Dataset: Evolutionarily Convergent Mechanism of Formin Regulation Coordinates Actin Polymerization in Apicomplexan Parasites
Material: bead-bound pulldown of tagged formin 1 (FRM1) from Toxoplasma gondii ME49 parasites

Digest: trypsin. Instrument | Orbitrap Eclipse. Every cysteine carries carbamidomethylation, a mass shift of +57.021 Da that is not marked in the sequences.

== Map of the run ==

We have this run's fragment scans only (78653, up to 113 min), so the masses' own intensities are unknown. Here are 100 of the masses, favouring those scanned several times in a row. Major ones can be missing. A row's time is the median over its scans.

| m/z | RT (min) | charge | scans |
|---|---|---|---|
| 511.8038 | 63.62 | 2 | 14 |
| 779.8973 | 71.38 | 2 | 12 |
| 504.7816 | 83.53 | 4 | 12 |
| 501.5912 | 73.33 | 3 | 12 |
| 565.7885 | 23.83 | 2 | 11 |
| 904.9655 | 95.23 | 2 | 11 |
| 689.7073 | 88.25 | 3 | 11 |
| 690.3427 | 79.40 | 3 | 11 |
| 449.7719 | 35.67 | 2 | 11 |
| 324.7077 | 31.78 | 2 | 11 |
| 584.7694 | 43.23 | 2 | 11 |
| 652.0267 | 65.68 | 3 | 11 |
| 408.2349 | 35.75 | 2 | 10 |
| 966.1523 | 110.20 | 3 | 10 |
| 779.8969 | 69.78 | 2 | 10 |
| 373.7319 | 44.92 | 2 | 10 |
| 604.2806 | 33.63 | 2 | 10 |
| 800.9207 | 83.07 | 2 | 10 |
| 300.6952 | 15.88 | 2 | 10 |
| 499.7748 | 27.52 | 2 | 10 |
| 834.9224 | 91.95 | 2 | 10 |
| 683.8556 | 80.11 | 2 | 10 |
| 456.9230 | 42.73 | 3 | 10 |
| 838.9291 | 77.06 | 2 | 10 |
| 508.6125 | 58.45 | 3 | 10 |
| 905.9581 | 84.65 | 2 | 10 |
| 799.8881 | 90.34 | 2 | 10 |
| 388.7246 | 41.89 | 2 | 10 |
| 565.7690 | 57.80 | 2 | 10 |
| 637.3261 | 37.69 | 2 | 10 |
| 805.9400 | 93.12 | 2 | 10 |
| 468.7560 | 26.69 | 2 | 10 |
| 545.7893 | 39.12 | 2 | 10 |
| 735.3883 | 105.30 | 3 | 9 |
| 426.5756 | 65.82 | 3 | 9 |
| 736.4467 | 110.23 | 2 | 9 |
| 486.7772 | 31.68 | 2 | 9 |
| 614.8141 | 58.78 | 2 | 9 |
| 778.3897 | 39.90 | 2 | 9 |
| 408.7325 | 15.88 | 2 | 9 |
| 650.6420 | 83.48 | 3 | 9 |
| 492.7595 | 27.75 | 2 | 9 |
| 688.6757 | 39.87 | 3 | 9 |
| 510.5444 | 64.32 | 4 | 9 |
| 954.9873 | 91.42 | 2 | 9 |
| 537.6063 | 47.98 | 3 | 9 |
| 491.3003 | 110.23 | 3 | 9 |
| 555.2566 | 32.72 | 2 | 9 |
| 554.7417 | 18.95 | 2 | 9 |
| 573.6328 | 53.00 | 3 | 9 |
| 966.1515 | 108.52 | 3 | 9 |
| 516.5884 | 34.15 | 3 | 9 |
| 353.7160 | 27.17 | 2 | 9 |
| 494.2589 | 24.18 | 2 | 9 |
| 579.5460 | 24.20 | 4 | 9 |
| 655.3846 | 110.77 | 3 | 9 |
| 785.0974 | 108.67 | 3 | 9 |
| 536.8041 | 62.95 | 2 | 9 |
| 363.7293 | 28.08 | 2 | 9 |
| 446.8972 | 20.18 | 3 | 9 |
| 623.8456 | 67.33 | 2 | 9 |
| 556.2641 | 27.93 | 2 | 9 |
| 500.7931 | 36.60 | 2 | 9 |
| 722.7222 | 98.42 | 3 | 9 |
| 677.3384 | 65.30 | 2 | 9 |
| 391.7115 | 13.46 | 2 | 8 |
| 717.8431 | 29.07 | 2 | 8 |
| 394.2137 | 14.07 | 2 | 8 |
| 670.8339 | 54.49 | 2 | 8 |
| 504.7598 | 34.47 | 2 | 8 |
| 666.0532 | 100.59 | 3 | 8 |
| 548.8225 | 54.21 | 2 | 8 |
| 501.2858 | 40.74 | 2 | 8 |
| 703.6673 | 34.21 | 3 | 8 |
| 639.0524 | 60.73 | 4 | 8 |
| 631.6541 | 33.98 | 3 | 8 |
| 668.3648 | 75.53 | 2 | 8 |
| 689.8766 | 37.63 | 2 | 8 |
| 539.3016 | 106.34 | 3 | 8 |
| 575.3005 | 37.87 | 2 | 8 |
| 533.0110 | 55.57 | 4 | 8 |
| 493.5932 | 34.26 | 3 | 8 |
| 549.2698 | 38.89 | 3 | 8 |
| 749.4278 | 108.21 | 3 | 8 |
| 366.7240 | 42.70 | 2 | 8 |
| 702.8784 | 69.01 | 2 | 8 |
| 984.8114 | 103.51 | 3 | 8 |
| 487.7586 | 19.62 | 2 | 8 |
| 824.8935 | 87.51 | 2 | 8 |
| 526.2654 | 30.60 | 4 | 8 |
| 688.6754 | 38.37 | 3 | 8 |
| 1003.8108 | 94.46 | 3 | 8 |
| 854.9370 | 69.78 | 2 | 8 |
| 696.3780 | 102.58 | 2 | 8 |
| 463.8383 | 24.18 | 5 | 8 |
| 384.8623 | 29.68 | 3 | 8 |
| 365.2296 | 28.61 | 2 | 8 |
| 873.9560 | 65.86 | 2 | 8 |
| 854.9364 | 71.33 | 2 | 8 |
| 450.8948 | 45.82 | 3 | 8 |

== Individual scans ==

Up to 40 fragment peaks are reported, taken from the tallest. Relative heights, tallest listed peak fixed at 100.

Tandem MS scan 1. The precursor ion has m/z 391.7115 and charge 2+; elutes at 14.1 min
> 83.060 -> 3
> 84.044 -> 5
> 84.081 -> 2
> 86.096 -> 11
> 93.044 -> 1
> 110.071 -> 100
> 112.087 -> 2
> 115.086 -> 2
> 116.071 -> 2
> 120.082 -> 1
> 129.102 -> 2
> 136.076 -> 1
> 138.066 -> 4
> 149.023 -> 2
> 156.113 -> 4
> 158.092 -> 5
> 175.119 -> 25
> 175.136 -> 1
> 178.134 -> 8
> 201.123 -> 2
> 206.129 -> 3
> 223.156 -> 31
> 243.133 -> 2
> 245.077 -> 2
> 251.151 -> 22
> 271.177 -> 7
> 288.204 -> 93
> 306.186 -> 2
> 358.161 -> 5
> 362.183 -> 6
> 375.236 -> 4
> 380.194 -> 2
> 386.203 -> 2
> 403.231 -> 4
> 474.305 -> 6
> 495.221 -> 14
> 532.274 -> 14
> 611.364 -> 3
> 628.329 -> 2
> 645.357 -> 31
Ion assignments: 175.119 is y1 | 288.204 is y2 | 495.221 is b6 | 158.092 is y1-NH3 | 271.177 is y2-NH3 | 84.044 is a1 | 86.096 is imm(L/I) | 112.087 is imm(R-NH3)
Peptide: (-17.03)-QGSAPALR
Posterior probability: 90%

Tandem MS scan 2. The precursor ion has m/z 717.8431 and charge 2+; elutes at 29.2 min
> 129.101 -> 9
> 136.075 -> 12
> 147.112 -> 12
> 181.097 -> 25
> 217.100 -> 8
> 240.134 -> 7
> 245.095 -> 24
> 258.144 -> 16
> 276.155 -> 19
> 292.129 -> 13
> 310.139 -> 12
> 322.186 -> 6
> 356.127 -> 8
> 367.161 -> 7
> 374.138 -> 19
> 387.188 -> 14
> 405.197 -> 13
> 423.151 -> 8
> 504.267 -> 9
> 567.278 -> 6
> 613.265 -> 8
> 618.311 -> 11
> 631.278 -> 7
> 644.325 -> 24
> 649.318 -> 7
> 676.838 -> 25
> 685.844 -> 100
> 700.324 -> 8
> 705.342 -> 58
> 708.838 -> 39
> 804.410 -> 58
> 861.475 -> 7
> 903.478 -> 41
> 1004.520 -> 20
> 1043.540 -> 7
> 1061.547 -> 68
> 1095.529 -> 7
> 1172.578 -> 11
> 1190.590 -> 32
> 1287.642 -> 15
Ion assignments: 147.112 is y1 | 276.155 is y2 | 405.197 is y3 | 504.267 is y4 | 618.311 is y5 | 705.342 is y6 | 804.410 is y7 | 903.478 is y8 | 1004.520 is y9 | 1061.547 is y10 | 1190.590 is y11 | 1287.642 is y12 | 644.325 is y12^2+ | 245.095 is b2 | 374.138 is b3 | 631.278 is b6 | 129.101 is y1-H2O | 258.144 is y2-H2O | 387.188 is y3-H2O | 1043.540 is y10-H2O | 1172.578 is y11-H2O | 181.097 is b2-CH4SO | 310.139 is b3-CH4SO | 356.127 is b3-H2O | 367.161 is b4-CH4SO | 567.278 is b6-CH4SO | 613.265 is b6-H2O | 1095.529 is b11-CH4SO | 217.100 is a2 | 685.844 is p-CH4SO^2+ | 708.838 is p-H2O^2+
Peptide: M(+15.99)PEGTVVSNVEEK
Posterior probability: 99%

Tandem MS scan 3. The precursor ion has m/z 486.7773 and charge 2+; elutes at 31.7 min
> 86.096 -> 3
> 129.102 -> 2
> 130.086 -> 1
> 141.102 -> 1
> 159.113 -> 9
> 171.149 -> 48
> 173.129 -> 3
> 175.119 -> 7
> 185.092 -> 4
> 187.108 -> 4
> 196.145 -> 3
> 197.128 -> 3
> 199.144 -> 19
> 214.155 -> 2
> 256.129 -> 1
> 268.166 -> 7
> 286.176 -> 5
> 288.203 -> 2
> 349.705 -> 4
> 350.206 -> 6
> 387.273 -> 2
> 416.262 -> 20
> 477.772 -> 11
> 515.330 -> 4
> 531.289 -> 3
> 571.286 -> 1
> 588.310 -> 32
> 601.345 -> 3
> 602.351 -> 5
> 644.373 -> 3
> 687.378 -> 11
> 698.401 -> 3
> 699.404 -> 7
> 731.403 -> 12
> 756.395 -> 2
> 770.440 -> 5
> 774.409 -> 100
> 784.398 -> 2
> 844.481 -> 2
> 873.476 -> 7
Ion assignments: 175.119 is y1 | 416.262 is y4 | 531.289 is y5 | 588.310 is y6 | 687.378 is y7 | 774.409 is y8 | 873.476 is y9 | 199.144 is b2 | 286.176 is b3 | 571.286 is y6-NH3 | 756.395 is y8-H2O | 268.166 is b3-H2O | 171.149 is a2 | 477.772 is p-H2O^2+ | 159.113 is internal VS-CO | 187.108 is internal VS | 86.096 is imm(L/I)
Peptide: VVSVGDGIAR
Posterior probability: 99%

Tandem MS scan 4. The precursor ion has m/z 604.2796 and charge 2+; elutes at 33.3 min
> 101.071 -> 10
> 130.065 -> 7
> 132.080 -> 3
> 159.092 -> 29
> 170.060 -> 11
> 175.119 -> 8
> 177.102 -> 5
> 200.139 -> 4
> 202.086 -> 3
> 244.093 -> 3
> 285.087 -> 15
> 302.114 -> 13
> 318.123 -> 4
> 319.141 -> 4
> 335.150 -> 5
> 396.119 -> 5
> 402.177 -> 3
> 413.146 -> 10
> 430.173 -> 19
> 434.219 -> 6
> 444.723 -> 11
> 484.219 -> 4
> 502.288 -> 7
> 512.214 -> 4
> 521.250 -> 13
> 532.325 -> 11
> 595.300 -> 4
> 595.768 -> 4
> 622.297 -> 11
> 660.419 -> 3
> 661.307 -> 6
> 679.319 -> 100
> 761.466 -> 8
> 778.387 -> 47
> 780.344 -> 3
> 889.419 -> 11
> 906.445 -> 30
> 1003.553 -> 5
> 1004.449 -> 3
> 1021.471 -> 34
Ion assignments: 175.119 is y1 | 335.150 is y2 | 434.219 is y3 | 521.250 is y4 | 622.297 is y5 | 679.319 is y6 | 778.387 is y7 | 906.445 is y8 | 1021.471 is y9 | 302.114 is b2 | 430.173 is b3 | 318.123 is y2-NH3 | 661.307 is y6-H2O | 889.419 is y8-NH3 | 444.723 is y8-H2O^2+ | 1004.449 is y9-NH3 | 413.146 is b3-NH3 | 512.214 is b4-NH3 | 402.177 is a3 | 595.768 is p-NH3^2+ | 244.093 is internal DQ | 101.071 is imm(Q) | 159.092 is imm(W)
Peptide: WDQVGTSVCR
Posterior probability: 99%
Probably mixed in: GFGGQTKPIFR, 2+, precursor 604.33. Ions: 319.141 is b4 | 532.325 is y4 | 660.419 is y5 | 761.466 is y6

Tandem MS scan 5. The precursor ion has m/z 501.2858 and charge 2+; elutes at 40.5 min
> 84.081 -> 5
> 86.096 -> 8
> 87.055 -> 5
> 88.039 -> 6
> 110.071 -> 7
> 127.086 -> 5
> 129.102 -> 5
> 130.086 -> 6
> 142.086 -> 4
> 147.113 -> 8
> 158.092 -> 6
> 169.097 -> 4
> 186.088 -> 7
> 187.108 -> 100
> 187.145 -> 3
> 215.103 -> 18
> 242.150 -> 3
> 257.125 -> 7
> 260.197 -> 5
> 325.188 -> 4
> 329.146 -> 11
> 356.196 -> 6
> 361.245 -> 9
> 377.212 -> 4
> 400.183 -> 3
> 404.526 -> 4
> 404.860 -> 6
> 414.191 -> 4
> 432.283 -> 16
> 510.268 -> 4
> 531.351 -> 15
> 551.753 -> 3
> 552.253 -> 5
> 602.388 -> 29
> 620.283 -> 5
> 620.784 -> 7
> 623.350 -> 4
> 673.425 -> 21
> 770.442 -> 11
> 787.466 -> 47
Ion assignments: 147.113 is y1 | 260.197 is y2 | 361.245 is y3 | 432.283 is y4 | 531.351 is y5 | 602.388 is y6 | 673.425 is y7 | 787.466 is y8 | 215.103 is b2 | 329.146 is b3 | 400.183 is b4 | 129.102 is y1-H2O | 130.086 is y1-NH3 | 770.442 is y8-NH3 | 88.039 is a1 | 187.108 is a2 | 158.092 is internal NA-CO | 186.088 is internal NA | 242.150 is internal AAV | 257.125 is internal NAA | 356.196 is internal VNAA | 84.081 is imm(K-NH3) | 86.096 is imm(L/I) | 87.055 is imm(N)
Peptide: DVNAAVATIK
Posterior probability: 99%

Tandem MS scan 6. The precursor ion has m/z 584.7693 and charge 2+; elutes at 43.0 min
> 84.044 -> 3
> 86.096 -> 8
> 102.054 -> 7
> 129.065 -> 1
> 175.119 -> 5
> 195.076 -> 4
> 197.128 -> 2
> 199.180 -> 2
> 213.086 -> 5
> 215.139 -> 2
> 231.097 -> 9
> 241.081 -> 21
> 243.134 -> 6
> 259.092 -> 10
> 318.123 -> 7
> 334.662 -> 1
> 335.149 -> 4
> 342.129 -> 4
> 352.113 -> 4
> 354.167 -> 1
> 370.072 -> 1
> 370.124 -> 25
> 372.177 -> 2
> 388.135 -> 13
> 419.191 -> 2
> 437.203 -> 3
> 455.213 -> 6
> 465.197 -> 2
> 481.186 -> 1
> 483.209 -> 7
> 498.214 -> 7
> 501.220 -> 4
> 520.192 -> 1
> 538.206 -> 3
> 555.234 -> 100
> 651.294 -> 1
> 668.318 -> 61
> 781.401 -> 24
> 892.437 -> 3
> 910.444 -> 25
Ion assignments: 175.119 is y1 | 335.149 is y2 | 498.214 is y3 | 555.234 is y4 | 668.318 is y5 | 334.662 is y5^2+ | 781.401 is y6 | 910.444 is y7 | 259.092 is b2 | 388.135 is b3 | 501.220 is b4 | 318.123 is y2-NH3 | 481.186 is y3-NH3 | 538.206 is y4-NH3 | 651.294 is y5-NH3 | 892.437 is y7-H2O | 241.081 is b2-H2O | 370.124 is b3-H2O | 483.209 is b4-H2O | 102.054 is a1 | 231.097 is a2 | 215.139 is internal EL-CO | 243.134 is internal EL | 354.167 is internal EEL-H2O | 372.177 is internal EEL | 84.044 is imm(E-H2O) | 86.096 is imm(L/I)
Peptide: EEELIGYCR
Posterior probability: 99%

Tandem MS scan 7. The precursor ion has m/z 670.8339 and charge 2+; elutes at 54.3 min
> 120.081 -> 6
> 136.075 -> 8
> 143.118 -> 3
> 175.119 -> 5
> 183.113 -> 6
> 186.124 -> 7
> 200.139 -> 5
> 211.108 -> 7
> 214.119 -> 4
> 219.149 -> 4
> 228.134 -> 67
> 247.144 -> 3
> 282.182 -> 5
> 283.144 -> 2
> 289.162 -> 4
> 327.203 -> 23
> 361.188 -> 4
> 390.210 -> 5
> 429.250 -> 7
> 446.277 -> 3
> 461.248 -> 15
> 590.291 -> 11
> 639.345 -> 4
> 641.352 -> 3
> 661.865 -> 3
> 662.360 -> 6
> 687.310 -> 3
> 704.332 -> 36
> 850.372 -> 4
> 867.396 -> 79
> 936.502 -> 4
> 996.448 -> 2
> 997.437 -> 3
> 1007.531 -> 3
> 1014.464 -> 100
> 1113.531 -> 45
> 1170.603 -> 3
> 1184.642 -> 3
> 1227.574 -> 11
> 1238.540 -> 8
Ion assignments: 175.119 is y1 | 289.162 is y3 | 390.210 is y4 | 461.248 is y5 | 590.291 is y6 | 704.332 is y7 | 867.396 is y8 | 1014.464 is y9 | 1113.531 is y10 | 1227.574 is y11 | 228.134 is b2 | 327.203 is b3 | 687.310 is y7-NH3 | 850.372 is y8-NH3 | 996.448 is y9-H2O | 997.437 is y9-NH3 | 211.108 is b2-NH3 | 200.139 is a2 | 186.124 is internal NV-CO | 214.119 is internal NV | 219.149 is internal VF-CO | 247.144 is internal VF | 361.188 is internal NVF | 120.081 is imm(F) | 136.075 is imm(Y)
Peptide: INVFYNEATGGR
Posterior probability: 99%

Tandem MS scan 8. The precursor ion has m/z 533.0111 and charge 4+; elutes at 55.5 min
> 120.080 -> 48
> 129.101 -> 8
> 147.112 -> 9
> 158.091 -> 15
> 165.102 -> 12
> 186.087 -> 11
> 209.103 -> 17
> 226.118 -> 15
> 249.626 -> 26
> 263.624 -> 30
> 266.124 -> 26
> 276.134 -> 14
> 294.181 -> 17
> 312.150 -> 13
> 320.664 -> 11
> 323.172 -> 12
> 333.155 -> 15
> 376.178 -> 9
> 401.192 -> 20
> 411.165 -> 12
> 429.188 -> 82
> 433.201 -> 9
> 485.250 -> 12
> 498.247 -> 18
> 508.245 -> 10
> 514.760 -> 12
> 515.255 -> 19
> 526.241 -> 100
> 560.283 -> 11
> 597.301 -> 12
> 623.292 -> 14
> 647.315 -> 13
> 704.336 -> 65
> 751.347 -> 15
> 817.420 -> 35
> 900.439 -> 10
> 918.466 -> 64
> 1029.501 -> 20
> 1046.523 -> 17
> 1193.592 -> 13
Ion assignments: 147.112 is y1 | 294.181 is y2 | 560.283 is y4 | 647.315 is y5 | 704.336 is y6 | 817.420 is y7 | 918.466 is y8 | 1046.523 is y9 | 1193.592 is y10 | 597.301 is y10^2+ | 1029.501 is y18^2+ | 209.103 is b2 | 266.124 is b3 | 429.188 is b4 | 526.241 is b5 | 263.624 is b5^2+ | 623.292 is b6 | 312.150 is b6^2+ | 751.347 is b7 | 376.178 is b7^2+ | 433.201 is b8^2+ | 129.101 is y1-H2O | 514.760 is y9-H2O^2+ | 515.255 is y9-NH3^2+ | 401.192 is a4 | 498.247 is a5 | 158.091 is internal NA-CO | 186.087 is internal NA | 226.118 is internal PQ | 276.134 is internal FQ | 323.172 is internal PPQ | 333.155 is internal NAF | 120.080 is imm(F)
Peptide: AHGYPPQNAFQTLGSHEFK
Posterior probability: 99%

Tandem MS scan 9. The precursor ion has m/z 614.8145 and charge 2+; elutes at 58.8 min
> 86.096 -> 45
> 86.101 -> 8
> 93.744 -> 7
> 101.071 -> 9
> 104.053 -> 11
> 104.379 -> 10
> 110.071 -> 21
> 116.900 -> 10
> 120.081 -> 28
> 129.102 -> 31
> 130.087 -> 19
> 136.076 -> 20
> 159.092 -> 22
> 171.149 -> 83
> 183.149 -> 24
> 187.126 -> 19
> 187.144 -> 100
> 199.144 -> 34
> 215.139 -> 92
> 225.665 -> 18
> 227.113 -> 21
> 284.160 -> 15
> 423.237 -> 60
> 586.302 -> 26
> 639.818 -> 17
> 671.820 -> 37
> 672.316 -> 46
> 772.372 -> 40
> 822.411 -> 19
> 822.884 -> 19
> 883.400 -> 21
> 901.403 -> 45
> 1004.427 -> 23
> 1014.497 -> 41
Ion assignments: 227.113 is y2 | 423.237 is y4 | 586.302 is y5 | 772.372 is y7 | 901.403 is y8 | 1014.497 is y9 | 215.139 is b2 | 883.400 is y8-H2O | 187.144 is a2 | 86.096 is imm(L/I) | 110.071 is imm(H) | 136.076 is imm(Y)
Peptide: TLLEGEYPVAH
Posterior probability: 99%

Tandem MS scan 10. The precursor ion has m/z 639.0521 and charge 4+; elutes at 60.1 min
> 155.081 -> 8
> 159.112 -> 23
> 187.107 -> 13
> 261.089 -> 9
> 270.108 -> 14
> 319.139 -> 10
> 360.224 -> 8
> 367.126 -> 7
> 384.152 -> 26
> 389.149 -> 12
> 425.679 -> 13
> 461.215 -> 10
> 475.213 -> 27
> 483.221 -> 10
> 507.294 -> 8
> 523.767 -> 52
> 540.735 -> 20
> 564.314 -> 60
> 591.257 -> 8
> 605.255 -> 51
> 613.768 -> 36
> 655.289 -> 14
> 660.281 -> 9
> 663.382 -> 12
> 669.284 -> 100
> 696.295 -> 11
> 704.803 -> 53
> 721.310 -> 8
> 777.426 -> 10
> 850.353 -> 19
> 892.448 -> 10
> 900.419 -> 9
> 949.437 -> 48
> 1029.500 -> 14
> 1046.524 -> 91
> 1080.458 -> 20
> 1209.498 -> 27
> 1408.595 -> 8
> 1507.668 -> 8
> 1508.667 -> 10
Ion assignments: 360.224 is y3 | 507.294 is y4 | 564.314 is y5 | 663.382 is y6 | 777.426 is y7 | 892.448 is y8 | 1046.524 is y10 | 523.767 is y10^2+ | 187.107 is b2 | 721.310 is b6 | 850.353 is b7 | 425.679 is b7^2+ | 475.213 is b8^2+ | 1080.458 is b9 | 540.735 is b9^2+ | 1209.498 is b10 | 605.255 is b10^2+ | 669.284 is b11^2+ | 1408.595 is b12 | 704.803 is b12^2+ | 1507.668 is b13 | 1029.500 is y10-NH3 | 660.281 is b11-H2O^2+ | 696.295 is b12-NH3^2+ | 159.112 is a2 | 155.081 is internal PG | 261.089 is internal EM | 270.108 is internal PGD | 319.139 is internal GFN | 384.152 is internal PGDN | 389.149 is internal MEQ | 483.221 is internal PGDNV | 1508.667 is b13 isotope
Peptide: SVEMHHEVMEQAVPGDNVGFNVK
Posterior probability: 99%

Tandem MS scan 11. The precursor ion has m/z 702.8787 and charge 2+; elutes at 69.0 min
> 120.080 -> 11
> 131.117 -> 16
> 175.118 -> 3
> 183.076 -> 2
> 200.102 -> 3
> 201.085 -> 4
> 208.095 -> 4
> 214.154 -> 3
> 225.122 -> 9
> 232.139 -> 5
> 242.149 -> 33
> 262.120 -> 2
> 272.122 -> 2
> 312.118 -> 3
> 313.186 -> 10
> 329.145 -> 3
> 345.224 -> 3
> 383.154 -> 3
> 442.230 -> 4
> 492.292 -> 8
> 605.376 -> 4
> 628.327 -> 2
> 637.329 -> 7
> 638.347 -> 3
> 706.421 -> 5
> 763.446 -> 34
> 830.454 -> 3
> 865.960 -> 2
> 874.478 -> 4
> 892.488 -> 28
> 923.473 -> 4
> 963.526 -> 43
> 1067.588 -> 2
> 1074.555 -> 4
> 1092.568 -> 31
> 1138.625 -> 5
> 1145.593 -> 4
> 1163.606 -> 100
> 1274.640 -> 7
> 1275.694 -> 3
Ion assignments: 175.118 is y1 | 232.139 is y2 | 345.224 is y3 | 492.292 is y4 | 605.376 is y5 | 706.421 is y6 | 763.446 is y7 | 892.488 is y8 | 963.526 is y9 | 1092.568 is y10 | 1163.606 is y11 | 242.149 is b2 | 313.186 is b3 | 442.230 is b4 | 874.478 is y8-H2O | 1074.555 is y10-H2O | 1145.593 is y11-H2O | 1274.640 is y12-NH3 | 637.329 is y12-H2O^2+ | 225.122 is b2-NH3 | 214.154 is a2 | 183.076 is internal AE-H2O | 200.102 is internal QA | 201.085 is internal AE | 272.122 is internal AEA | 329.145 is internal QAE | 120.080 is imm(F)
Peptide: LQAEAEGTIFLGR
Posterior probability: 99%

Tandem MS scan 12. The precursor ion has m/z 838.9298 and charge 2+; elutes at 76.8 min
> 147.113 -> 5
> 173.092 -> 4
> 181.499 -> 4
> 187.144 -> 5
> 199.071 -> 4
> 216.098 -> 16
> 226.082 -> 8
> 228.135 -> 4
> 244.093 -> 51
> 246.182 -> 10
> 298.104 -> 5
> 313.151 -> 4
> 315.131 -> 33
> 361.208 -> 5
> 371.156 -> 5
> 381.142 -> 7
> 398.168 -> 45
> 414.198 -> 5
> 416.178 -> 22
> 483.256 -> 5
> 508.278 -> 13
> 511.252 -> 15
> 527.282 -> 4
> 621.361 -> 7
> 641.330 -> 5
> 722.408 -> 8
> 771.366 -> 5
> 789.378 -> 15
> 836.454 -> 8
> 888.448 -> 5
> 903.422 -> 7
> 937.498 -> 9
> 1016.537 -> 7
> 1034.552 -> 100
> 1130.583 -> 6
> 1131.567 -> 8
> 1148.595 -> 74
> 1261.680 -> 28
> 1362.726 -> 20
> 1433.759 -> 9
Ion assignments: 147.113 is y1 | 246.182 is y2 | 361.208 is y3 | 508.278 is y4 | 621.361 is y5 | 722.408 is y6 | 836.454 is y7 | 937.498 is y8 | 1034.552 is y9 | 1148.595 is y10 | 1261.680 is y11 | 1362.726 is y12 | 1433.759 is y13 | 244.093 is b2 | 315.131 is b3 | 416.178 is b4 | 1016.537 is y9-H2O | 1130.583 is y10-H2O | 1131.567 is y10-NH3 | 226.082 is b2-H2O | 298.104 is b3-NH3 | 398.168 is b4-H2O | 511.252 is b5-H2O | 216.098 is a2 | 173.092 is internal AT | 228.135 is internal IN | 313.151 is internal NPT | 414.198 is internal PTNT | 527.282 is internal PTNTL
Peptide: NEATINPTNTLFDVK
Posterior probability: 99%

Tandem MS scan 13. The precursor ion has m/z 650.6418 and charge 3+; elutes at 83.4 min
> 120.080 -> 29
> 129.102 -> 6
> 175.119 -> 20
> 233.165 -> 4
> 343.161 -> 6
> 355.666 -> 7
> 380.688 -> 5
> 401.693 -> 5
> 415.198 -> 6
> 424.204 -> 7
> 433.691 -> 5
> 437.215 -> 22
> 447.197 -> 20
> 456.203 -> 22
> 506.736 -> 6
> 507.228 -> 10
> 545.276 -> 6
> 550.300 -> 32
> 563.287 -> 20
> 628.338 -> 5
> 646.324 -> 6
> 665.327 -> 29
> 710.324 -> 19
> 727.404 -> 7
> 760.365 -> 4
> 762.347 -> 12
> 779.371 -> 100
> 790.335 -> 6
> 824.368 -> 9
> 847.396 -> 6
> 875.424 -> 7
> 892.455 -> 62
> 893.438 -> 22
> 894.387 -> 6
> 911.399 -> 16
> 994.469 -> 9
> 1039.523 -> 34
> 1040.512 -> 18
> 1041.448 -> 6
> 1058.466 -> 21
Ion assignments: 175.119 is y1 | 437.215 is y3 | 550.300 is y4 | 665.327 is y5 | 779.371 is y6 | 892.455 is y7 | 1039.523 is y8 | 563.287 is b5 | 710.324 is b6 | 355.666 is b6^2+ | 824.368 is b7 | 911.399 is b8 | 456.203 is b8^2+ | 1058.466 is b9 | 762.347 is y6-NH3 | 875.424 is y7-NH3 | 545.276 is b5-H2O | 646.324 is b6-CH4SO | 760.365 is b7-CH4SO | 847.396 is b8-CH4SO | 447.197 is b8-H2O^2+ | 994.469 is b9-CH4SO | 1041.448 is b9-NH3 | 343.161 is internal IND | 120.080 is imm(F)
Peptide: KSM(+15.99)SIM(+15.99)NSFINDIFDR
Posterior probability: 99%

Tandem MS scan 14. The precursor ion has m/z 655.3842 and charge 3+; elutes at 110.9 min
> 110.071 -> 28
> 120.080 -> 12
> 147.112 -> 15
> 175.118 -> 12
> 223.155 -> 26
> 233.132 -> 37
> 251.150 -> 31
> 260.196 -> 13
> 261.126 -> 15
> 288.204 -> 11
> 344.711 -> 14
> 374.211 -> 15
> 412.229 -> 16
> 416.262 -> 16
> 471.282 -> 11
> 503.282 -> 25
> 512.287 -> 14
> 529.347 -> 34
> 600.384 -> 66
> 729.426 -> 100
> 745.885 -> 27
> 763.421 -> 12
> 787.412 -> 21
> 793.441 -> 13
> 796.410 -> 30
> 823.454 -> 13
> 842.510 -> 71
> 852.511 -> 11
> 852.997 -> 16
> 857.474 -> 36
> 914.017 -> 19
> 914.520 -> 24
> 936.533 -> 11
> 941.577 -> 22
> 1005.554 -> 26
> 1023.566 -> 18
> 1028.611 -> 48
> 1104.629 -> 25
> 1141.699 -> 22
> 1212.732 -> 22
Ion assignments: 175.118 is y1 | 288.204 is y2 | 416.262 is y3 | 529.347 is y4 | 600.384 is y5 | 729.426 is y6 | 842.510 is y7 | 941.577 is y8 | 1028.611 is y9 | 1141.699 is y10 | 1212.732 is y11 | 852.511 is y15^2+ | 261.126 is b2 | 374.211 is b3 | 823.454 is b7 | 412.229 is b7^2+ | 936.533 is b8 | 1023.566 is b9 | 512.287 is b9^2+ | 1005.554 is b9-H2O | 503.282 is b9-H2O^2+ | 1104.629 is b10-H2O | 233.132 is a2 | 223.155 is internal LH-CO | 251.150 is internal LH | 110.071 is imm(H)
Peptide: M(+15.99)LIQLHALSVLEALQLR
Posterior probability: 99%

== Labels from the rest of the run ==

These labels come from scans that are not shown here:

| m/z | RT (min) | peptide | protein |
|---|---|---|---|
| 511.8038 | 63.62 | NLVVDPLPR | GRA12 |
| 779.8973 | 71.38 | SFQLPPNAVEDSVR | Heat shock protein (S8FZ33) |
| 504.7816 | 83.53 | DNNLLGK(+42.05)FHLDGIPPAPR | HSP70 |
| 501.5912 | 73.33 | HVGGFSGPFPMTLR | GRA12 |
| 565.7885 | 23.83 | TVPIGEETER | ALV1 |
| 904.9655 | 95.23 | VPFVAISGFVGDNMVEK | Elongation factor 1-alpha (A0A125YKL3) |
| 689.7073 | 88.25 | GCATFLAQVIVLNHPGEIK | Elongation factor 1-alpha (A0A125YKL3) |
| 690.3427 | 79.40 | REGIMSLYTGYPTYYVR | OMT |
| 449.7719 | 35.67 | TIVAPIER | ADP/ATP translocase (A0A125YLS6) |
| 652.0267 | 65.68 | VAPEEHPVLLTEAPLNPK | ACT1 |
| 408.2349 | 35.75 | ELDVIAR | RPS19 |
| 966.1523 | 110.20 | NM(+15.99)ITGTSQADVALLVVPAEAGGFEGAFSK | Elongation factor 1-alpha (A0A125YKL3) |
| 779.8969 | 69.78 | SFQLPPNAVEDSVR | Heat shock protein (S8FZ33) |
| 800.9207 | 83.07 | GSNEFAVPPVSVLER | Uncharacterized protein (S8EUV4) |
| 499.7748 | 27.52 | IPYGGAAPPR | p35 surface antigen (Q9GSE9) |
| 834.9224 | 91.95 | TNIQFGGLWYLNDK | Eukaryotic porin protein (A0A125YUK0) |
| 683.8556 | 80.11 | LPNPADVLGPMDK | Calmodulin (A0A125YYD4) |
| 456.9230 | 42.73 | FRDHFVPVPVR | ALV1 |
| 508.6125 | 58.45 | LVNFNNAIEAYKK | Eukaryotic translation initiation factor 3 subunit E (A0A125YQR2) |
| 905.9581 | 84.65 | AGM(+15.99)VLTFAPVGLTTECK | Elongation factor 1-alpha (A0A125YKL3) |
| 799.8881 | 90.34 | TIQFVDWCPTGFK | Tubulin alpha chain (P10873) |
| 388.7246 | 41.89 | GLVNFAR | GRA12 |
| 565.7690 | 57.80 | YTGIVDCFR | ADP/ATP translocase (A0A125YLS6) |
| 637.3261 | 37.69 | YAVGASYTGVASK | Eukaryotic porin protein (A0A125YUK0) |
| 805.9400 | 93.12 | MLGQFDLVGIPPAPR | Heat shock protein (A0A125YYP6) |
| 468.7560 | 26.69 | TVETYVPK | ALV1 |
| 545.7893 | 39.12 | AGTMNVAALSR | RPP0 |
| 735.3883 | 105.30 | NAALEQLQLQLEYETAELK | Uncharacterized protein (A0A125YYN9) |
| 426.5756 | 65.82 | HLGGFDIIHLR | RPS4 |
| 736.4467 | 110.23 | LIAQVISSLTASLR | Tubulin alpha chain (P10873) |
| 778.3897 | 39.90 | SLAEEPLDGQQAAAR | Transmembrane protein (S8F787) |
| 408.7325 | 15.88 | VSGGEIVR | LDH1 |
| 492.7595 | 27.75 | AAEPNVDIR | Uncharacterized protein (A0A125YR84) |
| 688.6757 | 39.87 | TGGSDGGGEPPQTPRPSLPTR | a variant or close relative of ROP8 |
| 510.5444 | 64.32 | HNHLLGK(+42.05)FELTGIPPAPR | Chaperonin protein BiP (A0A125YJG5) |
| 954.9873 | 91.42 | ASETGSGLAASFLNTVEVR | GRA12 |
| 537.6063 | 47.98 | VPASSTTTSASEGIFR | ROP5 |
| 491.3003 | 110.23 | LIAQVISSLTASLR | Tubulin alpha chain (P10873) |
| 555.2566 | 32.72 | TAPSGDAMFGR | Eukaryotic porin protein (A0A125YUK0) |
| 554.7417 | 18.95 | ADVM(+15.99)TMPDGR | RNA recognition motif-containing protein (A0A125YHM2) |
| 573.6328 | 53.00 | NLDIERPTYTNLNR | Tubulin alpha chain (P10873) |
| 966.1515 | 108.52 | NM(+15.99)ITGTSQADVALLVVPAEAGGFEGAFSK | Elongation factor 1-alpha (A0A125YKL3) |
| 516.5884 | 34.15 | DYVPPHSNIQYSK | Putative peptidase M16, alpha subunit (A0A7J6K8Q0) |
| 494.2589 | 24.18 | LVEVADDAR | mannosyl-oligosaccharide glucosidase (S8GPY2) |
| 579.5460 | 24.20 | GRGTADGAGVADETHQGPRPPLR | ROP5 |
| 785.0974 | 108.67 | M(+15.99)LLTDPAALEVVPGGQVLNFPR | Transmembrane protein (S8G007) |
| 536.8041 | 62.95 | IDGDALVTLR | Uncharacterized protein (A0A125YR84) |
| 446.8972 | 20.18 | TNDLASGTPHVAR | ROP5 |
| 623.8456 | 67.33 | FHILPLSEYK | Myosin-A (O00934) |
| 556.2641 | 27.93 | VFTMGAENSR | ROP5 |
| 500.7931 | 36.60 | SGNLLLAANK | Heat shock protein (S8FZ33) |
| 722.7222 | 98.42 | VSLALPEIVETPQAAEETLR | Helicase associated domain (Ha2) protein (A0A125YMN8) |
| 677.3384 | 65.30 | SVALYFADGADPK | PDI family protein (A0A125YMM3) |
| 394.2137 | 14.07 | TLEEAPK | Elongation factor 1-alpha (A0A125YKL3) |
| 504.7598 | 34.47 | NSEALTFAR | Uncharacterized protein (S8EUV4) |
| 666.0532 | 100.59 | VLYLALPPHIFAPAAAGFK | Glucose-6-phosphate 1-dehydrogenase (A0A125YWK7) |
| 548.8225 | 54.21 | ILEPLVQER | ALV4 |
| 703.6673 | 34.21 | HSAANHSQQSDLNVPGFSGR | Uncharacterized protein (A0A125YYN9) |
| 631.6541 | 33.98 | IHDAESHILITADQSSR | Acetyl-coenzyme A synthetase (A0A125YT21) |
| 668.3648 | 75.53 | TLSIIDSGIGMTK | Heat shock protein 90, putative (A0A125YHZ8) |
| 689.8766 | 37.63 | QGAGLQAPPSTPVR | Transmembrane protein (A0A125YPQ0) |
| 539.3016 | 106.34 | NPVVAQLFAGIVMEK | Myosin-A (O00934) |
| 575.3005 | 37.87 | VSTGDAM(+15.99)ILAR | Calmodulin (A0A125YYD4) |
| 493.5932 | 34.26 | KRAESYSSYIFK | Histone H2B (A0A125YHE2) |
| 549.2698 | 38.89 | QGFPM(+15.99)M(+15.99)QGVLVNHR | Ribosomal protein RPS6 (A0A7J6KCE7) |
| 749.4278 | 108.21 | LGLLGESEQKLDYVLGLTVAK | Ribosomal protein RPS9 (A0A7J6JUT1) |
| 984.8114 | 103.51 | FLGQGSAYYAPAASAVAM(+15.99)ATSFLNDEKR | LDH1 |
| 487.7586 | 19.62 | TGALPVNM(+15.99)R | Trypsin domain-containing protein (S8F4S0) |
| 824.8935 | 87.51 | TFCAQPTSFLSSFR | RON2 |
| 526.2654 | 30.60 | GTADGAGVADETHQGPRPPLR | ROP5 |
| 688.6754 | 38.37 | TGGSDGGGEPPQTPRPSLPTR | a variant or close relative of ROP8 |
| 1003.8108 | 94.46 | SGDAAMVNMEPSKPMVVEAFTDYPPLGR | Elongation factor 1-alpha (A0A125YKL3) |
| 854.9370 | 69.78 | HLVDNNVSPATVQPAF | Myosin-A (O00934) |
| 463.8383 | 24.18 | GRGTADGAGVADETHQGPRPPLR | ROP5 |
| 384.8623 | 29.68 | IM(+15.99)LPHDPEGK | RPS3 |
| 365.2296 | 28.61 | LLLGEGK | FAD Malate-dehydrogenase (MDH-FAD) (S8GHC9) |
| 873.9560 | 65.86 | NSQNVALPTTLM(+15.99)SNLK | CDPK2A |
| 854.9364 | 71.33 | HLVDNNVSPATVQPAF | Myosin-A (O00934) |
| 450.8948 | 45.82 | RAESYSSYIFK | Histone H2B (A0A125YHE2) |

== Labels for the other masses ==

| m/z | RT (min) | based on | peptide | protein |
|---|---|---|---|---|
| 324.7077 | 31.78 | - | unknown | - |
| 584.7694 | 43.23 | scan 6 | EEELIGYCR | ROP5 |
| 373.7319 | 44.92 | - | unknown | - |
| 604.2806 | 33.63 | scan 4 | WDQVGTSVCR | GRA12 |
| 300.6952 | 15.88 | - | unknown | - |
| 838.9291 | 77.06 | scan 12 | NEATINPTNTLFDVK | Chaperonin protein BiP (A0A125YJG5) |
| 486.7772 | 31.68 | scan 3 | VVSVGDGIAR | ATP synthase subunit alpha (A0A7J6K5K9) |
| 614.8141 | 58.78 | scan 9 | TLLEGEYPVAH | FAD Malate-dehydrogenase (MDH-FAD) (S8GHC9) |
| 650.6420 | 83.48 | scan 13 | KSM(+15.99)SIM(+15.99)NSFINDIFDR | Histone H2B (A0A125YMF5) |
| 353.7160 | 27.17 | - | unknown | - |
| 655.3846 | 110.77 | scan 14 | M(+15.99)LIQLHALSVLEALQLR | Myosin-A (O00934) |
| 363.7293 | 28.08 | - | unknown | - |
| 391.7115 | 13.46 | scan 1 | (-17.03)-QGSAPALR | Myb family DNA-binding domain-containing protein (S8F903) |
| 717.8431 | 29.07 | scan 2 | M(+15.99)PEGTVVSNVEEK | RPL8 |
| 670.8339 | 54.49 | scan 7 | INVFYNEATGGR | Tubulin beta chain (P10878) |
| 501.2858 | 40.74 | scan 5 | DVNAAVATIK | Tubulin alpha chain (P10873) |
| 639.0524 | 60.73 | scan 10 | SVEMHHEVMEQAVPGDNVGFNVK | Elongation factor 1-alpha (A0A125YKL3) |
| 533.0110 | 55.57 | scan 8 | AHGYPPQNAFQTLGSHEFK | ROP40 |
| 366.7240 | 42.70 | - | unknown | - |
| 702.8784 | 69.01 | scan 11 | LQAEAEGTIFLGR | RON2 |
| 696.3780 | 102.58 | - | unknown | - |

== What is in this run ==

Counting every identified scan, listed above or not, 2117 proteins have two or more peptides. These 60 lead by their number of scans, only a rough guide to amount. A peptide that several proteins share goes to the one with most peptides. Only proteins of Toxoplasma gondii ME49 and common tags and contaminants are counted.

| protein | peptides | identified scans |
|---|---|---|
| Elongation factor 1-alpha (TGME49_286420, A0A125YKL3) | 49 | 794 |
| Myosin-A (O00934) | 64 | 572 |
| Tubulin beta chain (P10878) | 39 | 508 |
| Polymorphic pseudokinase ROP5 (ROP5, F2YGR7) | 43 | 489 |
| Rhoptry neck protein RON8 (RON8, S8F1T4) | 140 | 460 |
| Rhoptry neck protein 2 (RON2, B6KV60) | 77 | 445 |
| Rhoptry neck protein RON5 (RON5, S8ERS3) | 81 | 418 |
| Rhoptry neck protein RON3 (RON3, S8EX30) | 104 | 393 |
| Chaperonin protein BiP (TGME49_311720, A0A125YJG5) | 61 | 362 |
| Serine aminopeptidase S33 domain-containing protein (TGME49_286580, S8F5C0) | 62 | 350 |
| Uncharacterized protein (TGME49_217680, S8EUV4) | 96 | 342 |
| Alveolin domain containing intermediate filament IMC1 (ALV1, A0A125YFV7) | 45 | 331 |
| Rhoptry metalloprotease toxolysin TLN1 (TLN1, S8G9G0) | 81 | 325 |
| Helicase associated domain (Ha2) protein (TGME49_318440, A0A125YMN8) | 99 | 292 |
| Dense granule protein GRA12 (GRA12, S8GHD8) | 28 | 284 |
| Transmembrane protein (TGME49_258870, S8F787) | 51 | 274 |
| Histone H2B (TGME49_305160, A0A125YHE2) | 24 | 271 |
| Tubulin alpha chain (P10873) | 30 | 268 |
| ADP/ATP translocase (TGME49_249900, A0A125YLS6) | 33 | 258 |
| Rhoptry protein 4 (ROP4, Q5Y808) | 41 | 257 |
| Eukaryotic initiation factor-3 subunit 10, putative (TGME49_201680, S8GP08) | 67 | 256 |
| Heat shock protein 90, putative (TGME49_244560, A0A125YHZ8) | 60 | 254 |
| Tryptophan--tRNA ligase, cytoplasmic (TGME49_288360, A0A125YPR4) | 48 | 249 |
| Uncharacterized protein (TGME49_309600, A0A125YR84) | 51 | 248 |
| Anonymous antigen-1, putative (TGME49_312630, S8ERI9) | 101 | 246 |
| Formin FRM1 (TGRH88_033580, A0A7J6K581) | 76 | 238 |
| Transmembrane protein (TGME49_311230, A0A125YPQ0) | 74 | 235 |
| Pre-mRNA processing splicing factor PRP8 (PRP8, A0A125YYU2) | 108 | 234 |
| ATP synthase subunit alpha (TGRH88_034710, A0A7J6K5K9) | 36 | 229 |
| SAG-related sequence SRS44 (SRS44, S8EZL1) | 112 | 218 |
| Heat shock protein (TGME49_251780, A0A125YYP6) | 43 | 218 |
| Kinesin heavy chain, putative (TGME49_273560, A0A125YU28) | 73 | 216 |
| Inner membrane complex protein IMC2A (TGRH88_047510, A0A7J6K072) | 72 | 216 |
| Activating signal cointegrator 1 complex subunit 3 family 1 ASCC3L1, putative (TGME49_223390, S8G5E6) | 93 | 207 |
| Histone H4 (TGME49_239260, A0A125YHU4) | 17 | 206 |
| Rhoptry neck protein 4 (RON4, B6KJ32) | 47 | 203 |
| ATP synthase subunit beta (ATPB, A0A125YYY5) | 31 | 202 |
| Microtubule-binding protein (TGME49_249990, A0A125YQ73) | 48 | 197 |
| acid phosphatase (GAP50, A0A125YT84) | 29 | 194 |
| Heat shock protein HSP70 (HSP70, A0A125YXI9) | 43 | 193 |
| Heat shock protein HSP60 (HSP60, A0A125YNH2) | 37 | 191 |
| Eukaryotic translation initiation factor 3 subunit C (TGME49_294620, S8GL66) | 44 | 190 |
| Ribosomal protein RPL4 (RPL4, S8ESF3) | 36 | 190 |
| Alveolin domain containing intermediate filament IMC14 (ALV9, A0A125YGR4) | 39 | 187 |
| Actin (ACT1, P53476) | 31 | 184 |
| Small ribosomal subunit protein eS1 (RPS3A, A0A125YZM9) | 30 | 183 |
| Ribosomal protein RPL3 (RPL3, A0A125YQV2) | 28 | 182 |
| Uncharacterized protein (TGME49_250820, A0A125YIE5) | 57 | 181 |
| Translation elongation factor 2 family protein, putative (TGME49_205470, S8F5K7) | 48 | 181 |
| Cysteine repeat modular protein B (TGRH88_015880, A0A7J6KC99) | 134 | 180 |
| 2-oxoglutarate dehydrogenase, mitochondrial (TGME49_244200, S8F732) | 49 | 179 |
| Clathrin heavy chain (TGME49_290950, S8G8J0) | 74 | 178 |
| FUSE-binding protein 2 / KH-type splicing regulatory protein (FUBP2, A0A125YI48) | 50 | 177 |
| Myosin F (TGME49_278870, A0A125YRU2) | 81 | 176 |
| Eukaryotic porin protein (TGME49_263300, A0A125YUK0) | 26 | 173 |
| Alpha-1,4 glucan phosphorylase (TGME49_310670, S8EYF4) | 48 | 170 |
| Splicing factor 3b, subunit 3, putative (TGME49_230960, A0A125YIG4) | 53 | 168 |
| non-specific serine/threonine protein kinase (CDPK1, A0A125YH30) | 29 | 167 |
| Histone H3 (TGME49_218260, A0A125YLK8) | 15 | 164 |
| Dihydrolipoamide acetyltransferase component of pyruvate dehydrogenase complex (TGRH88_007270, A0A7J6KDQ1) | 27 | 160 |